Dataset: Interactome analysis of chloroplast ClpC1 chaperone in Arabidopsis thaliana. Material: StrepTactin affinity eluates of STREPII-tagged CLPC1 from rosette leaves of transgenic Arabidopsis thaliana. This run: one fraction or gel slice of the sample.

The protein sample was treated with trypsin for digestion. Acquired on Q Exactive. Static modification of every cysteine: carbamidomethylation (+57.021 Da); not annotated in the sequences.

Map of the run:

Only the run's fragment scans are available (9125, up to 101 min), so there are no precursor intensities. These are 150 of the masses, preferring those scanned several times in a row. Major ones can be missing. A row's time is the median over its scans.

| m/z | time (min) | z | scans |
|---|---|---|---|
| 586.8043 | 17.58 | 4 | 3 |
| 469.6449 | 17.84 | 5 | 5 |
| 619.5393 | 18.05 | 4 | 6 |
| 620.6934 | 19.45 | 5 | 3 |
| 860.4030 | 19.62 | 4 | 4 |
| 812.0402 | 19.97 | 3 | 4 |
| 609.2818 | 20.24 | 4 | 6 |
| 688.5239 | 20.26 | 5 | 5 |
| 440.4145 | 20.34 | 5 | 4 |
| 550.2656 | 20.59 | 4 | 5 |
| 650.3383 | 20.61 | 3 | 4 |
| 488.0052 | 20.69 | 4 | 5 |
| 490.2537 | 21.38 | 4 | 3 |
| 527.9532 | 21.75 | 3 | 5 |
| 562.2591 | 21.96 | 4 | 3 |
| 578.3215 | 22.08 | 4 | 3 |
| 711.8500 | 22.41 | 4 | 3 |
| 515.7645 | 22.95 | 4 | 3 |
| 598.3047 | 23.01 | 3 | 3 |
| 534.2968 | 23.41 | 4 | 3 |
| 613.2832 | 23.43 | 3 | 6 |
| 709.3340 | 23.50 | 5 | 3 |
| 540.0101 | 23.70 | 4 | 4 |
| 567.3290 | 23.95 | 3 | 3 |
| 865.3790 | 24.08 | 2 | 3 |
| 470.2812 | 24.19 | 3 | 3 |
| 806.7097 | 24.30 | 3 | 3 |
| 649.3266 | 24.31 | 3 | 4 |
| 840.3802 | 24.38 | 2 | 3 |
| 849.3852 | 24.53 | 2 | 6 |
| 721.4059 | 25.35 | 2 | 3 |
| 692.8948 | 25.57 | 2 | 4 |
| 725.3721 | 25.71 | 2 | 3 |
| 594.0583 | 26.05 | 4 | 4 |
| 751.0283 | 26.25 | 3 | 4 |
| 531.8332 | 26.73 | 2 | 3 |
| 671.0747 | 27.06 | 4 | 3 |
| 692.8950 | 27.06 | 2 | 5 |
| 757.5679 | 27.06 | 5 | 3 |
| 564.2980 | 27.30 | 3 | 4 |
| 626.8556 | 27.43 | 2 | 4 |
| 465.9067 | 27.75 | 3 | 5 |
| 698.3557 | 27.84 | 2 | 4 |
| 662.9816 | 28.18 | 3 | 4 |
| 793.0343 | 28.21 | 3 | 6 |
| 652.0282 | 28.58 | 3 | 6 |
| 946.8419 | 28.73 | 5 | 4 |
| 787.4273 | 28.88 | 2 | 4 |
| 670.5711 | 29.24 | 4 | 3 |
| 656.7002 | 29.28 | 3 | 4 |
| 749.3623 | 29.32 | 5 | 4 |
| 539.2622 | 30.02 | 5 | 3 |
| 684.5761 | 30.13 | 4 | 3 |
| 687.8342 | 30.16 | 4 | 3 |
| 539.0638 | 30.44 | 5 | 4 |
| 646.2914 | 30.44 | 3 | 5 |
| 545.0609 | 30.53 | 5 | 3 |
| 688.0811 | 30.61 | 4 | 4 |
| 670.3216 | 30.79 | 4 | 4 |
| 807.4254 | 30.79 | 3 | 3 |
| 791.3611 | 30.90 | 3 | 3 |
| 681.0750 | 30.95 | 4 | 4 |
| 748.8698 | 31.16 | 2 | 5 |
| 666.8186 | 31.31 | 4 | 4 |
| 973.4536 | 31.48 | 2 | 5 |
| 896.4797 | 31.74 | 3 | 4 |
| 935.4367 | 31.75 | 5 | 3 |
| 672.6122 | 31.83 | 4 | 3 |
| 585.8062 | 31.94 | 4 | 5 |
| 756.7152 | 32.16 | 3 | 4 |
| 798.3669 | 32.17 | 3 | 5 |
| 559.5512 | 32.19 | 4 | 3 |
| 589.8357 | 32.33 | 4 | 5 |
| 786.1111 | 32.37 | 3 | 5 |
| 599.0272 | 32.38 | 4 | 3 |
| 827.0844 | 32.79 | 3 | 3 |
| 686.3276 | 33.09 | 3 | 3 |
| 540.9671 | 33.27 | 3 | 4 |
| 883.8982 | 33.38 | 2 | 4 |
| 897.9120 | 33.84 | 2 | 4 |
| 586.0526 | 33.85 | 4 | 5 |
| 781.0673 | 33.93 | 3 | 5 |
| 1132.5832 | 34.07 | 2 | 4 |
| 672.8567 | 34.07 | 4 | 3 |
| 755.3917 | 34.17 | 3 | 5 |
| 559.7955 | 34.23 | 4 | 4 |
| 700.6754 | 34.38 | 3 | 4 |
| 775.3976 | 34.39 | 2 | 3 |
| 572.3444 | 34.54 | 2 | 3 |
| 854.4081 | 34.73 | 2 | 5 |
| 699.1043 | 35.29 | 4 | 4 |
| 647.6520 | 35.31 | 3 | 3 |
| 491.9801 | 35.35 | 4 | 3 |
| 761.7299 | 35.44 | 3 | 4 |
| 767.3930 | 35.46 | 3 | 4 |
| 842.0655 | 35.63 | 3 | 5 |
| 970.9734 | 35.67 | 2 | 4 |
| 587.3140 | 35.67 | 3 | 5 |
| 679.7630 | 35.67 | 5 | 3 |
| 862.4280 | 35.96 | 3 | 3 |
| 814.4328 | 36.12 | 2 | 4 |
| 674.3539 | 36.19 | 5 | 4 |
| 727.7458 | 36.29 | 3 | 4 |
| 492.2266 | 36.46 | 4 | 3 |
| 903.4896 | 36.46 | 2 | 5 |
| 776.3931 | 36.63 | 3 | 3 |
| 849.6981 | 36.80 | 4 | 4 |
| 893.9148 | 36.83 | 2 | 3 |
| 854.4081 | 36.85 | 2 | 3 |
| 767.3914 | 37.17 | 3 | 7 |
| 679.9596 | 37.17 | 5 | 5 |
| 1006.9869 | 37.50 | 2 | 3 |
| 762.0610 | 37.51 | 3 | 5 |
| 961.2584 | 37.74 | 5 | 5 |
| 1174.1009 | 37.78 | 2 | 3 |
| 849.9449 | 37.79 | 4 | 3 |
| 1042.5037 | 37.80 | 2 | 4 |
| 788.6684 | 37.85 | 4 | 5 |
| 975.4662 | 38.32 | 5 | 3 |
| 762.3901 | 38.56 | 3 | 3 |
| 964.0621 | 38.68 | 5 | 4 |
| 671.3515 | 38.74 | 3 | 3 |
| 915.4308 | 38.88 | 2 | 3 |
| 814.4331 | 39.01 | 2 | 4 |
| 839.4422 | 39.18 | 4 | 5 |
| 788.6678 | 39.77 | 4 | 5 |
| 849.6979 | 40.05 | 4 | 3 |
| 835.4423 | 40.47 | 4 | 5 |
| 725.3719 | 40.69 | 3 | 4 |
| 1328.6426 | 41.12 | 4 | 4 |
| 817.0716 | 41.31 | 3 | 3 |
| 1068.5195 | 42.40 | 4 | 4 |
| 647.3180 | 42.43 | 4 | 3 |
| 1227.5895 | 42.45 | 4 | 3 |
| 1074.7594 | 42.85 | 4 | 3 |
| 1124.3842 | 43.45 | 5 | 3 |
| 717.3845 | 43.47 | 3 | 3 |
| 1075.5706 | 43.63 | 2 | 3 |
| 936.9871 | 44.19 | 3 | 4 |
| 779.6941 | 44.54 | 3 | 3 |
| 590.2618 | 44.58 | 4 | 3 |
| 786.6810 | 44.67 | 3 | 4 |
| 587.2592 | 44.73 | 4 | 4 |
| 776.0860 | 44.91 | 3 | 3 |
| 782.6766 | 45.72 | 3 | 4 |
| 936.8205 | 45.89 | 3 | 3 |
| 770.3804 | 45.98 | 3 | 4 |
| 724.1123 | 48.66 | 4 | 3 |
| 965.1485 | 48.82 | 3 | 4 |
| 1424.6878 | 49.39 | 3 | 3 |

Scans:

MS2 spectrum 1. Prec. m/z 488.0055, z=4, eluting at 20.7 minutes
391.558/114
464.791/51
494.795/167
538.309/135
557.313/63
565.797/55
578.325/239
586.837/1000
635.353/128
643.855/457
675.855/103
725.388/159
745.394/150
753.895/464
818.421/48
Fragment assignments:
- y10^3, 391.56
- y8^2, 494.80
- y9^2, 538.31
- y10-17^2, 578.33
- y10^2, 586.84
- y11-17^2, 635.35
- y11^2, 643.86
- y12^2, 725.39
- y13-17^2, 745.39
- y13^2, 753.90
- y14^2, 818.42
Ranking:
1. VVDEGYNPSYGARPLRR (prob. 90%)

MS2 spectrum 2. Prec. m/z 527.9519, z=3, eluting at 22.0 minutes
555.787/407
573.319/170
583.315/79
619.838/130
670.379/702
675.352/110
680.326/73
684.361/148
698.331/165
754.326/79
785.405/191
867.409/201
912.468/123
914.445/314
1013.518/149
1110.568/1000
Fragment assignments:
- y10^2, 555.79
- y5, 573.32
- y11^2, 619.84
- y6, 670.38
- y12-18^2, 675.35
- y12^2, 684.36
- y7, 785.41
- b8, 912.47
- y8, 914.45
- y9, 1013.52
- y10, 1110.57
Ranking:
1. TIEKPVEDPSELPK (prob. 99%)

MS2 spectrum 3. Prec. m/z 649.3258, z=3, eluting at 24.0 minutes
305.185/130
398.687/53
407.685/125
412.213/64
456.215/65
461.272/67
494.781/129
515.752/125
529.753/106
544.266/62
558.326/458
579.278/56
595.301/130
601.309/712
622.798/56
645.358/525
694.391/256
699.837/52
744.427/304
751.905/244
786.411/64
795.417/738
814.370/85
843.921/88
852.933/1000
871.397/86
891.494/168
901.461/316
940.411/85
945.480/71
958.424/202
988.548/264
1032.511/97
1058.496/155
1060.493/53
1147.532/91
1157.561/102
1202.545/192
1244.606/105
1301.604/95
Fragment assignments:
- y3, 305.19
- y5, 461.27
- y10^2, 494.78
- y6, 558.33
- y18^3, 601.31
- y7, 645.36
- y14^2, 694.39
- y8, 744.43
- y15^2, 751.91
- y16-18^2, 786.41
- y16^2, 795.42
- y17-18^2, 843.92
- y17^2, 852.93
- b9, 871.40
- y9, 891.49
- y18^2, 901.46
- b10-18, 940.41
- b10, 958.42
- y10, 988.55
- b12, 1202.55
- b13, 1301.60
Ranking:
1. SGPDSDGRVSPFVSPGVASK (prob. 99%)

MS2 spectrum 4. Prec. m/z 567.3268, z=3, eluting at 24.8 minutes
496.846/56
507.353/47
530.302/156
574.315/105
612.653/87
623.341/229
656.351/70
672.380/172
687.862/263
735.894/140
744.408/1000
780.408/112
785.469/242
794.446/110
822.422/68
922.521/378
Fragment assignments:
- y9^2, 530.30
- y11^2, 623.34
- y6, 672.38
- y12^2, 687.86
- y13-17^2, 735.89
- y13^2, 744.41
- y7, 785.47
- y8, 922.52
Ranking:
1. LVLEVSHHLGQNVVR (prob. 99%)

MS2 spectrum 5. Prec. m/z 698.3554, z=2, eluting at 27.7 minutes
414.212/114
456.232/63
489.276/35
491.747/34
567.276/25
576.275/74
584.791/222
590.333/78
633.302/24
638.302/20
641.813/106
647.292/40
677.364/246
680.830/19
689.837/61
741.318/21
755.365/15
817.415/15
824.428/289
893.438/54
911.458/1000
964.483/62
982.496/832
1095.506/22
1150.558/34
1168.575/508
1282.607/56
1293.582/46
Fragment assignments:
- b3, 414.21
- y8^2, 456.23
- y4, 489.28
- y9^2, 491.75
- y10-17^2, 576.28
- y10^2, 584.79
- y5, 590.33
- y11-17^2, 633.30
- y11^2, 641.81
- y6, 677.36
- precursor-17^2, 689.84
- y7, 824.43
- y8-18, 893.44
- y8, 911.46
- y9-18, 964.48
- y9, 982.50
- y10-18, 1150.56
- y10, 1168.58
- y11, 1282.61
Ranking:
1. LNWASFSTGEKR (prob. 80%)
2. INWASFSTGEKR (prob. 15%)
The sequence fits with Ile and with Leu.

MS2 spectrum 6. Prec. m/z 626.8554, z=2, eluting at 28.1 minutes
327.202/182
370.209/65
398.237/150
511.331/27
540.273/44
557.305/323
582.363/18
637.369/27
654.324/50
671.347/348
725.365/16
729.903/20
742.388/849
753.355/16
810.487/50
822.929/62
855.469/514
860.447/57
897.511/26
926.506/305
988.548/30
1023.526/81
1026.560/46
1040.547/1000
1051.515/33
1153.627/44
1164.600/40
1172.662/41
Fragment assignments:
- b3, 327.20
- NALA internal, 370.21
- b4, 398.24
- b5, 511.33
- y5-17, 540.27
- y5, 557.31
- b6, 582.36
- y6-17, 654.32
- y6, 671.35
- y7-17, 725.37
- y7, 742.39
- y8, 855.47
- y9, 926.51
- y10-17, 1023.53
- y10, 1040.55
- y11, 1153.63
Ranking:
1. VINALANPIDGR (prob. 99%)

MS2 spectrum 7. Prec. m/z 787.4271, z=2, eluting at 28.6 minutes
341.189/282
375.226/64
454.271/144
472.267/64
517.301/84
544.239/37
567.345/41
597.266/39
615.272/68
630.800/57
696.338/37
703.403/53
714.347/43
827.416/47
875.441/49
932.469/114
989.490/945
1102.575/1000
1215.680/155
Fragment assignments:
- b4-18, 341.19
- y3, 375.23
- b5-18, 454.27
- y5, 517.30
- b6-18, 567.35
- y7, 703.40
- y9, 875.44
- y10, 932.47
- y11, 989.49
- y12, 1102.58
- y13, 1215.68
Ranking:
1. GVTTIIGGGDSVAAVEK (prob. 99%)

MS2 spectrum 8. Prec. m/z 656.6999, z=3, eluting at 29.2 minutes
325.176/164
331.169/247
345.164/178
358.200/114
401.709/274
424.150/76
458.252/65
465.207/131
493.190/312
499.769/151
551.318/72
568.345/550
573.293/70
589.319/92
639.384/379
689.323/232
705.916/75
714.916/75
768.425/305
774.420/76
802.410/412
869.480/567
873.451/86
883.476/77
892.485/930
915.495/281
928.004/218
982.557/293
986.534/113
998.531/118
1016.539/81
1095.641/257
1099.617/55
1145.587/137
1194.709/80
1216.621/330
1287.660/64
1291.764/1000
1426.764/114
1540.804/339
Fragment assignments:
- y5-17, 551.32
- y5, 568.35
- y6, 639.38
- PEEHPV internal, 689.32
- y13-18^2, 705.92
- y13^2, 714.92
- y7, 768.43
- y8, 869.48
- b8, 873.45
- y16-18^2, 883.48
- y16^2, 892.49
- y17^2, 928.00
- y9, 982.56
- b9, 986.53
- y10, 1095.64
- b10, 1099.62
- y11, 1194.71
- y12, 1291.76
Ranking:
1. IAPEEHPVLLTEAPLNPK (prob. 99%)

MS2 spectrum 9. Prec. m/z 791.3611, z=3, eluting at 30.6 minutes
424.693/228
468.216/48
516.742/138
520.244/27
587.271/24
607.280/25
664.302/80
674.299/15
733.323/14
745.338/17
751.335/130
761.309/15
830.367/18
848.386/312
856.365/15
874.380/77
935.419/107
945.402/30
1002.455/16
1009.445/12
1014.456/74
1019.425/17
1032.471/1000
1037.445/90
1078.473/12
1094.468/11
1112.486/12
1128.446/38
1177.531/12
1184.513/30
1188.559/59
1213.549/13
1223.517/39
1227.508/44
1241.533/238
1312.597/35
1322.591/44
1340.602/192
Fragment assignments:
- y10^2, 424.69
- y11^2, 468.22
- y12^2, 516.74
- y6, 520.24
- b5, 587.27
- y7, 607.28
- y8, 664.30
- b6, 674.30
- y9-18, 733.32
- b7, 745.34
- y9, 751.34
- y10, 848.39
- b8-18, 856.37
- b8, 874.38
- y11, 935.42
- a9, 1009.45
- y12-18, 1014.46
- b9-18, 1019.43
- y12, 1032.47
- b9, 1037.45
- b10, 1184.51
- y14, 1188.56
- b11-18, 1223.52
- b11, 1241.53
- b12-18, 1322.59
- b12, 1340.60
Ranking:
1. DKDDISAEYFGVPSPSGSGSSGGR (prob. 99%)

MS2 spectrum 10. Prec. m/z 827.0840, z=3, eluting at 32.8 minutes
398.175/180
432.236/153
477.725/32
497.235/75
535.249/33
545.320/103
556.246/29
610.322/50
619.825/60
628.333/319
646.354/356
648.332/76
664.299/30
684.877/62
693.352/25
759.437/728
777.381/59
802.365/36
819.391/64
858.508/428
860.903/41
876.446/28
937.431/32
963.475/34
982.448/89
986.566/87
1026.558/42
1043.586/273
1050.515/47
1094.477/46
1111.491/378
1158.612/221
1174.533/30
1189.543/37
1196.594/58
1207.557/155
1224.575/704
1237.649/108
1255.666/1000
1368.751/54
Fragment assignments:
- PDGQV internal, 497.24
- EKNY internal, 535.25
- b10^2, 556.25
- PDGQVI internal, 610.32
- y12-17^2, 619.83
- y12^2, 628.33
- y6, 646.35
- y13^2, 684.88
- y7, 759.44
- b8-17, 802.37
- b8, 819.39
- y8, 858.51
- b16^2, 860.90
- b9, 982.45
- y9, 986.57
- y10-17, 1026.56
- y10, 1043.59
- b10-17, 1094.48
- b10, 1111.49
- y11, 1158.61
- y22^2, 1196.59
- b11-17, 1207.56
- b11, 1224.58
- y12-18, 1237.65
- y12, 1255.67
- y13, 1368.75
Ranking:
1. SSSSVEKNYELPDGQVITIGAER (prob. 99%)

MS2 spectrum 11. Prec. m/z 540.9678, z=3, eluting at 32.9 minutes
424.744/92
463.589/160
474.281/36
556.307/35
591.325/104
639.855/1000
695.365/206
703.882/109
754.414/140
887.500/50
Fragment assignments:
- y7^2, 424.74
- y8^2, 474.28
- y10^2, 591.33
- y11^2, 639.86
- y12-17^2, 695.37
- y12^2, 703.88
- y13^2, 754.41
Ranking:
1. LTQPAYVALRDAFR (prob. 90%)

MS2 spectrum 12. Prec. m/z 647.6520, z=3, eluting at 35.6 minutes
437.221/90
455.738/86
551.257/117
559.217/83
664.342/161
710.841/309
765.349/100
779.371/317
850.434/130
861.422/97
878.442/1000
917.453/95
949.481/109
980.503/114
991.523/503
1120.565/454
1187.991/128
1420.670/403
Fragment assignments:
- b5, 551.26
- b6, 664.34
- b13^2, 710.84
- b7, 779.37
- b8, 878.44
- b9, 991.52
- b10, 1120.57
- b13, 1420.67
Ranking:
1. LGEHNIDVLEGNEQFIN (prob. 99%)

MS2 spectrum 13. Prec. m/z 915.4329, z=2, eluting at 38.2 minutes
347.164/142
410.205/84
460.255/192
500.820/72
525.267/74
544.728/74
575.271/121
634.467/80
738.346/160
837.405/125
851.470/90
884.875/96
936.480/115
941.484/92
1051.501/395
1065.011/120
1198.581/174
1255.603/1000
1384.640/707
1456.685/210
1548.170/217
Fragment assignments:
- y3, 347.16
- y4, 460.26
- b6, 575.27
- y6, 738.35
- y7, 837.41
- y8, 936.48
- y9, 1051.50
- y10, 1198.58
- b12, 1255.60
- y12, 1384.64
Ranking:
1. SSLSAEGFDVVYDIN[Deamidated]GR (prob. 95%)

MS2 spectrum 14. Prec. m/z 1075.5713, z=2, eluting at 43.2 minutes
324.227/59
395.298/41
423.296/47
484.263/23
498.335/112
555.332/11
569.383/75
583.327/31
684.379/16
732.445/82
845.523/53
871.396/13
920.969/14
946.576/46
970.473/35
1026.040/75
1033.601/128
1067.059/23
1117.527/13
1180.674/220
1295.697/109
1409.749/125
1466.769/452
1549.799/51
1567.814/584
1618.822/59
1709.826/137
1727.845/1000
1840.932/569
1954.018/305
Fragment assignments:
- PII internal, 324.23
- b4, 423.30
- PIIC internal, 484.26
- y4, 498.34
- a5, 555.33
- y5, 569.38
- b5, 583.33
- b6, 684.38
- y6, 732.45
- y7, 845.52
- y16^2, 920.97
- y8, 946.58
- b9, 970.47
- y18^2, 1026.04
- y9, 1033.60
- precursor-17^2, 1067.06
- b10, 1117.53
- y10, 1180.67
- y11, 1295.70
- y12, 1409.75
- y13, 1466.77
- y14-18, 1549.80
- y14, 1567.81
- y15-18, 1709.83
- y15, 1727.85
- y16, 1840.93
- y17, 1954.02
Ranking:
1. VPIICTGNDFSTLYAPLIR (prob. 99%)

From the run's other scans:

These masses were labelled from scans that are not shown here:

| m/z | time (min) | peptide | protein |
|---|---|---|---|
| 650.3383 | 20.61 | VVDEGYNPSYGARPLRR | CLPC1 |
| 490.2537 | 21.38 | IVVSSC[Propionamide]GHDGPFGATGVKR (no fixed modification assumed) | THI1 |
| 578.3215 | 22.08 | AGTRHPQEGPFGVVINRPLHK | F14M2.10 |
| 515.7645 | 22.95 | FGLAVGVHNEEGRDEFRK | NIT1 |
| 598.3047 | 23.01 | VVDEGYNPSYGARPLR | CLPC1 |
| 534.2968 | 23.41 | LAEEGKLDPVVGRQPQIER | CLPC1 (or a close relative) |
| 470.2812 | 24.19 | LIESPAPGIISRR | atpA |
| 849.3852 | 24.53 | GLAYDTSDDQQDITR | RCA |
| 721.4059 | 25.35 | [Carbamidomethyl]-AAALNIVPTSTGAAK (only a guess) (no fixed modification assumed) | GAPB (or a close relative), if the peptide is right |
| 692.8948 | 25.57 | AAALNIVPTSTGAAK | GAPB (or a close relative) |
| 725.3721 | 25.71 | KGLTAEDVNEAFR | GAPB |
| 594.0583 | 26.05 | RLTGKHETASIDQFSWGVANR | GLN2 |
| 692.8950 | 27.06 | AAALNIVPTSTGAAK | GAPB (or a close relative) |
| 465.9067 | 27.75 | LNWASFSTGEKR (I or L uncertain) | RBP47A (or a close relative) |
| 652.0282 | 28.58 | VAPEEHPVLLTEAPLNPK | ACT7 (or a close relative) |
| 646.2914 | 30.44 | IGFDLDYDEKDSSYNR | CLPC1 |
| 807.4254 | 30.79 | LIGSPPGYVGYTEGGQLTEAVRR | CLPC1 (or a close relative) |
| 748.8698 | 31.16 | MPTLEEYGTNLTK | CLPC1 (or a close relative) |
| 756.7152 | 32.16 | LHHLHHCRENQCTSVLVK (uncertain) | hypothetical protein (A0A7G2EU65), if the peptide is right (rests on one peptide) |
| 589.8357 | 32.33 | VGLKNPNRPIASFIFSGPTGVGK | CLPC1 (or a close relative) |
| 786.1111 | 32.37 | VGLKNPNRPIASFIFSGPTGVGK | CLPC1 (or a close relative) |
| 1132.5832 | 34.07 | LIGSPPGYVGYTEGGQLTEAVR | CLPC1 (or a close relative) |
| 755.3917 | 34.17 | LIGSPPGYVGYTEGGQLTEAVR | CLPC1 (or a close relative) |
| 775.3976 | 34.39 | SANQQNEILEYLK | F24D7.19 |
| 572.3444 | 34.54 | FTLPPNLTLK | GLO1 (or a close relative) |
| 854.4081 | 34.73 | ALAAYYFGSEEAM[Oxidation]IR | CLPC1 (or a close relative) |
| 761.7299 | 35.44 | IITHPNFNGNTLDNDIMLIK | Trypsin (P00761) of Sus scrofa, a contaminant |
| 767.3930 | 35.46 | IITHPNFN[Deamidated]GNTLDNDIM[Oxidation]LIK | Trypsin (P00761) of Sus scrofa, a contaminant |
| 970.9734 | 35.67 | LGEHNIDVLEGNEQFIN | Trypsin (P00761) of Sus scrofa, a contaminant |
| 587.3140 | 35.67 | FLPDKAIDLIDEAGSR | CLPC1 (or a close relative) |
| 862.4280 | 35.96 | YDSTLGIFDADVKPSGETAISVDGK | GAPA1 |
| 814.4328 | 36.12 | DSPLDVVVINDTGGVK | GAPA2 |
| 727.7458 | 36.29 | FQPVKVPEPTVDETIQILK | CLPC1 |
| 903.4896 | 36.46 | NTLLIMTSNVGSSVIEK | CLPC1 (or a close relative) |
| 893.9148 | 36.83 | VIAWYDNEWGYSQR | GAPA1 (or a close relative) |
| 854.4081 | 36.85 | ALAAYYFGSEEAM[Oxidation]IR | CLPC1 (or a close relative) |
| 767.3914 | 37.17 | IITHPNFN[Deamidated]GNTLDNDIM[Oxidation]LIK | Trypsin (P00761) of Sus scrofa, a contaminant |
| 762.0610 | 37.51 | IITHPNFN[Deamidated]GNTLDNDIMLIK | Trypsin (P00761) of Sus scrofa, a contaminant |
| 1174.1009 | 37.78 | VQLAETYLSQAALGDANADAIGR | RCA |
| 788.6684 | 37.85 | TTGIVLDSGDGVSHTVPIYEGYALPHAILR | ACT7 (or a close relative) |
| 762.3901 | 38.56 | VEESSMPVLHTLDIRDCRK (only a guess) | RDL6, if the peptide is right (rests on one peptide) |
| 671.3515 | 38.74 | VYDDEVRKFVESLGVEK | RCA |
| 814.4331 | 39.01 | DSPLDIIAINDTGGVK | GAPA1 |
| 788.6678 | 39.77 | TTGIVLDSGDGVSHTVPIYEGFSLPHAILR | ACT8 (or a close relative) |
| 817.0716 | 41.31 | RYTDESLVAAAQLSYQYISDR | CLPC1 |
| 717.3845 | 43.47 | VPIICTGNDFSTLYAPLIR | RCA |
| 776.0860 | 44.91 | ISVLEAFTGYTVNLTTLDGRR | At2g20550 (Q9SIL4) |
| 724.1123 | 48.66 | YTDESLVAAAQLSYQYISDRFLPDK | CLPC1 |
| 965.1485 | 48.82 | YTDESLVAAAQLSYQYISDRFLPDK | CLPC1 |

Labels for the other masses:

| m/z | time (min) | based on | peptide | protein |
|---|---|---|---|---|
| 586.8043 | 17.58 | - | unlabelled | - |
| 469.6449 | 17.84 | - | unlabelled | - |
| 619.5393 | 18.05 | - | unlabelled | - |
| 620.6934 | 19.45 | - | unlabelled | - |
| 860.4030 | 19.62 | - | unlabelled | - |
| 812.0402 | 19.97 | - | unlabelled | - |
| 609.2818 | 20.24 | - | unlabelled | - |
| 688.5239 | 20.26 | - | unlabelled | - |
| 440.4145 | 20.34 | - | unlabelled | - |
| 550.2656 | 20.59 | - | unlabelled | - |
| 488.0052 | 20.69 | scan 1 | VVDEGYNPSYGARPLRR | CLPC1 |
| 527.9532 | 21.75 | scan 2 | TIEKPVEDPSELPK | GLN2 |
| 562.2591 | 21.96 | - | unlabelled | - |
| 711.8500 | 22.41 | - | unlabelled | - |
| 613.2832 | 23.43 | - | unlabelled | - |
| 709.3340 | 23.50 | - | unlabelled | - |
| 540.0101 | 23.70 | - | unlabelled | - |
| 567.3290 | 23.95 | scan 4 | LVLEVSHHLGQNVVR | At5g08670 (or a close relative) |
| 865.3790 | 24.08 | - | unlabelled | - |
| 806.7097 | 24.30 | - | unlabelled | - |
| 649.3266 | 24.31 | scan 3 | SGPDSDGRVSPFVSPGVASK | Flocculation protein (DUF1296) (Q0WUY5) |
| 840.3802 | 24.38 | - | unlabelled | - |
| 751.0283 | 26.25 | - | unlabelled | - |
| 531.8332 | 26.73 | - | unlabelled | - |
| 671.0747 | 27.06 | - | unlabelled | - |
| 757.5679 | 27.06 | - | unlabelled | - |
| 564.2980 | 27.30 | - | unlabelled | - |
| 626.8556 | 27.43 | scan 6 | VINALANPIDGR | atpA |
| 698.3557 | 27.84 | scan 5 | LNWASFSTGEKR (I or L uncertain) | RBP47A (or a close relative) |
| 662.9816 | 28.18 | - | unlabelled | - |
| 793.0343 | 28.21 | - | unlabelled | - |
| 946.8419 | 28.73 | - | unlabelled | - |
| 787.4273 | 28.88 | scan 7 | GVTTIIGGGDSVAAVEK | PGK1 (or a close relative) |
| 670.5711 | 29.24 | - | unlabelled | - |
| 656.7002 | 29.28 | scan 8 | IAPEEHPVLLTEAPLNPK | ACT8 (or a close relative) |
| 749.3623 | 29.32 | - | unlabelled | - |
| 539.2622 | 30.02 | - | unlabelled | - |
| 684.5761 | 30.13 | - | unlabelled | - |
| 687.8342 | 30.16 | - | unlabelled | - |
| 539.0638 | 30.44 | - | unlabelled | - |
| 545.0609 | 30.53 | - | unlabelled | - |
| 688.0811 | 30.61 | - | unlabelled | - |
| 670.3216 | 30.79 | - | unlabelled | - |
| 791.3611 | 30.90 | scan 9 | DKDDISAEYFGVPSPSGSGSSGGR | At2g20550 (Q9SIL4) |
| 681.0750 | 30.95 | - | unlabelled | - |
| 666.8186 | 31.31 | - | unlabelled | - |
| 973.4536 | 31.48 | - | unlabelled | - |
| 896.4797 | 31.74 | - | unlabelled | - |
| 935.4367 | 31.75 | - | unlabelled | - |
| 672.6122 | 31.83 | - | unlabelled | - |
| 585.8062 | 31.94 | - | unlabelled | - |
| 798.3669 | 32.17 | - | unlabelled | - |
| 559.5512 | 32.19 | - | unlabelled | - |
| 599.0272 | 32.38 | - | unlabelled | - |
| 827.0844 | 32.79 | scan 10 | SSSSVEKNYELPDGQVITIGAER | ACT7 |
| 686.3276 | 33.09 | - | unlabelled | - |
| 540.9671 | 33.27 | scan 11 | LTQPAYVALRDAFR | F15G16.210 |
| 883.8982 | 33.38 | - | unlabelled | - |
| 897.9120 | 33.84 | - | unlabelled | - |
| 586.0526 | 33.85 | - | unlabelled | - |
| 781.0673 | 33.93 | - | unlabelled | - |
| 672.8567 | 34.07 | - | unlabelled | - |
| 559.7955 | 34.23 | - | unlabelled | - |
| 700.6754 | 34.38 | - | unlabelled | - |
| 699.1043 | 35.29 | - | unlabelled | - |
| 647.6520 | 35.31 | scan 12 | LGEHNIDVLEGNEQFIN | Trypsin (P00761) of Sus scrofa, a contaminant |
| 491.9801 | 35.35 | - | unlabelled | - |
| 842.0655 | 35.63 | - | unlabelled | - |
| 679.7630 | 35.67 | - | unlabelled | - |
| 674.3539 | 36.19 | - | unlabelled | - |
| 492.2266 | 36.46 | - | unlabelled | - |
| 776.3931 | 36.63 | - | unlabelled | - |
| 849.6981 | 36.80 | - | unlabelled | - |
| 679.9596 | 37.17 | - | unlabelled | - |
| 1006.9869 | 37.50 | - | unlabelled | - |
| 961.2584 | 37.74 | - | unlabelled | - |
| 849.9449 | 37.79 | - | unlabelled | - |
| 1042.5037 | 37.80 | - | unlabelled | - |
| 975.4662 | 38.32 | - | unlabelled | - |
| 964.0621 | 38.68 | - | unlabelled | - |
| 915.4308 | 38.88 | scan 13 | SSLSAEGFDVVYDIN[Deamidated]GR | CSP41B |
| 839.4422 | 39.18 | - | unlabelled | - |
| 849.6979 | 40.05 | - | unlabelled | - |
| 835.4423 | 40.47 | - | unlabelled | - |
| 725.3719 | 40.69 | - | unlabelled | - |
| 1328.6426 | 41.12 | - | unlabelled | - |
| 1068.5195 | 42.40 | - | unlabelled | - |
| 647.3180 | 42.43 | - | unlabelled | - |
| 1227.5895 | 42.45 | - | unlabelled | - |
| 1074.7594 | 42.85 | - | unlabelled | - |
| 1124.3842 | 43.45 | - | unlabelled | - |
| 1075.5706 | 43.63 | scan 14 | VPIICTGNDFSTLYAPLIR | RCA |
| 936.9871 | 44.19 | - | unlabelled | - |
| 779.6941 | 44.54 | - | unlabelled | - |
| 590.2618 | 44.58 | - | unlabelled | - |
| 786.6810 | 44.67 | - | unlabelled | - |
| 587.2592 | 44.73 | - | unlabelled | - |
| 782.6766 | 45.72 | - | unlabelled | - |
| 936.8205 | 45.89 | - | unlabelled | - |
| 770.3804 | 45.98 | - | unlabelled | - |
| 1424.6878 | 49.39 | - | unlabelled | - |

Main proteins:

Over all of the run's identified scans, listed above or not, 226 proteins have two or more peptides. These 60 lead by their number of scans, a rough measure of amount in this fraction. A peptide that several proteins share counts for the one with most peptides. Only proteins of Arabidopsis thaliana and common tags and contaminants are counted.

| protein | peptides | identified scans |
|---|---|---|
| Chaperone protein ClpC1, chloroplastic (CLPC1, Q9FI56) | 75 | 542 |
| Ribulose bisphosphate carboxylase/oxygenase activase, chloroplastic (RCA, P10896) | 27 | 86 |
| Trypsin (P00761, Sus scrofa), a common contaminant | 16 | 75 |
| ATP synthase subunit alpha, chloroplastic (atpA, P56757) | 29 | 64 |
| Glyceraldehyde-3-phosphate dehydrogenase GAPA1, chloroplastic (GAPA1, P25856) | 23 | 56 |
| Glyceraldehyde-3-phosphate dehydrogenase GAPC2, cytosolic (GAPC2, Q9FX54) | 19 | 51 |
| Polyadenylate-binding protein RBP47A (RBP47A, F4I3B3) | 10 | 46 |
| Glyceraldehyde-3-phosphate dehydrogenase GAPB, chloroplastic (GAPB, P25857) | 23 | 44 |
| Elongation factor Tu, chloroplastic (TUFA, P17745) | 20 | 42 |
| Phosphoglycerate kinase 1, chloroplastic (PGK1, Q9LD57) | 17 | 40 |
| Ribulose bisphosphate carboxylase large chain (rbcL, O03042) | 20 | 34 |
| Nitrilase 1 (NIT1, P32961) | 12 | 33 |
| Glycolate oxidase 1 (GLO1, Q9LRR9) | 19 | 32 |
| Glutamine synthetase, chloroplastic/mitochondrial (GLN2, Q43127) | 16 | 30 |
| Actin-7 (ACT7, P53492) | 9 | 29 |
| At1g63610 (F24D7.19, Q9CAC8) | 16 | 28 |
| Actin-8 (ACT8, Q96293) (or a close relative) | 14 | 28 |
| Elongation factor 1-alpha 1 (A1, P0DH99) | 13 | 27 |
| At2g20550 (At2g20550, Q9SIL4) | 13 | 26 |
| 5-methyltetrahydropteroyltriglutamate--homocysteine methyltransferase 1 (MS1, O50008) | 18 | 25 |
| Flocculation protein (DUF1296) (At3g07660, Q0WUY5) | 13 | 24 |
| Probable inactive shikimate kinase like 2, chloroplastic (SKL2, O82290) | 16 | 23 |
| S-adenosylmethionine synthase 4 (METK4, Q9LUT2) | 14 | 23 |
| Transketolase-1, chloroplastic (TKL-1, Q8RWV0) | 14 | 21 |
| Tubulin alpha-2 chain (TUBA2, B9DGT7) (or a close relative) | 11 | 20 |
| Glyceraldehyde-3-phosphate dehydrogenase GAPA2, chloroplastic (GAPA2, Q9LPW0) | 9 | 20 |
| ATP synthase subunit beta, chloroplastic (atpB, P19366) | 13 | 19 |
| Phosphoribulokinase, chloroplastic (At1g32060, P25697) | 11 | 18 |
| Elongation factor Tu, mitochondrial (TUFA, Q9ZT91) | 11 | 18 |
| Chloroplast stem-loop binding protein of 41 kDa b, chloroplastic (CSP41B, Q9SA52) | 9 | 18 |
| Protein PLASTID TRANSCRIPTIONALLY ACTIVE 16, chloroplastic (PTAC16, Q9STF2) | 13 | 17 |
| Protochlorophyllide reductase B, chloroplastic (PORB, P21218) | 12 | 17 |
| Protease Do-like 1, chloroplastic (DEGP1, O22609) | 11 | 16 |
| Chaperone protein dnaJ A6, chloroplastic (DJA6, Q9SJZ7) | 10 | 16 |
| F14M2.10 protein (F14M2.10, Q9LQ30) | 8 | 15 |
| Small ribosomal subunit protein bS1c (RPS1, Q93VC7) | 9 | 14 |
| Tubulin beta-4 chain (TUBB4, P24636) | 9 | 13 |
| Uncharacterized protein (C24_LOCUS20762, A0A5S9Y0X2) | 8 | 12 |
| Chaperonin 60 subunit beta 1, chloroplastic (CPN60B1, P21240) | 10 | 11 |
| Cysteine synthase 1 (OASA1, P47998) | 9 | 11 |
| Glutamate--glyoxylate aminotransferase 1 (GGAT1, Q9LR30) | 9 | 11 |
| Small ribosomal subunit protein uS2z (RPSaA, Q08682) | 8 | 11 |
| 14-3-3-like protein GF14 omega (GRF2, Q01525) | 7 | 11 |
| Fructose-bisphosphate aldolase 2, chloroplastic (FBA2, Q944G9) | 6 | 11 |
| Leucine-rich repeat (LRR) family protein (At3g20820, Q9LT39) | 9 | 10 |
| Cysteine synthase, chloroplastic/chromoplastic (OASB, P47999) | 8 | 10 |
| Aspartate aminotransferase, cytoplasmic isozyme 1 (ASP2, P46645) | 8 | 10 |
| Fructose-bisphosphate aldolase 8, cytosolic (FBA8, Q9LF98) | 7 | 10 |
| ATP synthase gamma chain 1, chloroplastic (ATPC1, Q01908) | 7 | 10 |
| Expressed protein (PDE331, Q9ZU48) | 7 | 10 |
| Isocitrate dehydrogenase [NAD] regulatory subunit 1, mitochondrial (IDH1, Q8LFC0) | 8 | 9 |
| Serine hydroxymethyltransferase 1, mitochondrial (SHM1, Q9SZJ5) | 8 | 9 |
| Aspartate aminotransferase, chloroplastic (ASP5, P46248) | 7 | 9 |
| NAD(P)H-quinone oxidoreductase subunit H, chloroplastic (ndhH, P56753) | 7 | 9 |
| Phosphoglycerate kinase 2, chloroplastic (At1g56190, P50318) | 7 | 9 |
| Phosphoglycerate kinase 3, cytosolic (PGK3, Q9SAJ4) | 7 | 9 |
| Eukaryotic aspartyl protease family protein (F15G16.210, Q9M356) | 7 | 9 |
| ATP sulfurylase 1, chloroplastic (APS1, Q9LIK9) | 6 | 9 |
| Formate dehydrogenase, chloroplastic/mitochondrial (FDH1, Q9S7E4) | 8 | 8 |
| Large ribosomal subunit protein uL4y (RPL4D, P49691) | 7 | 8 |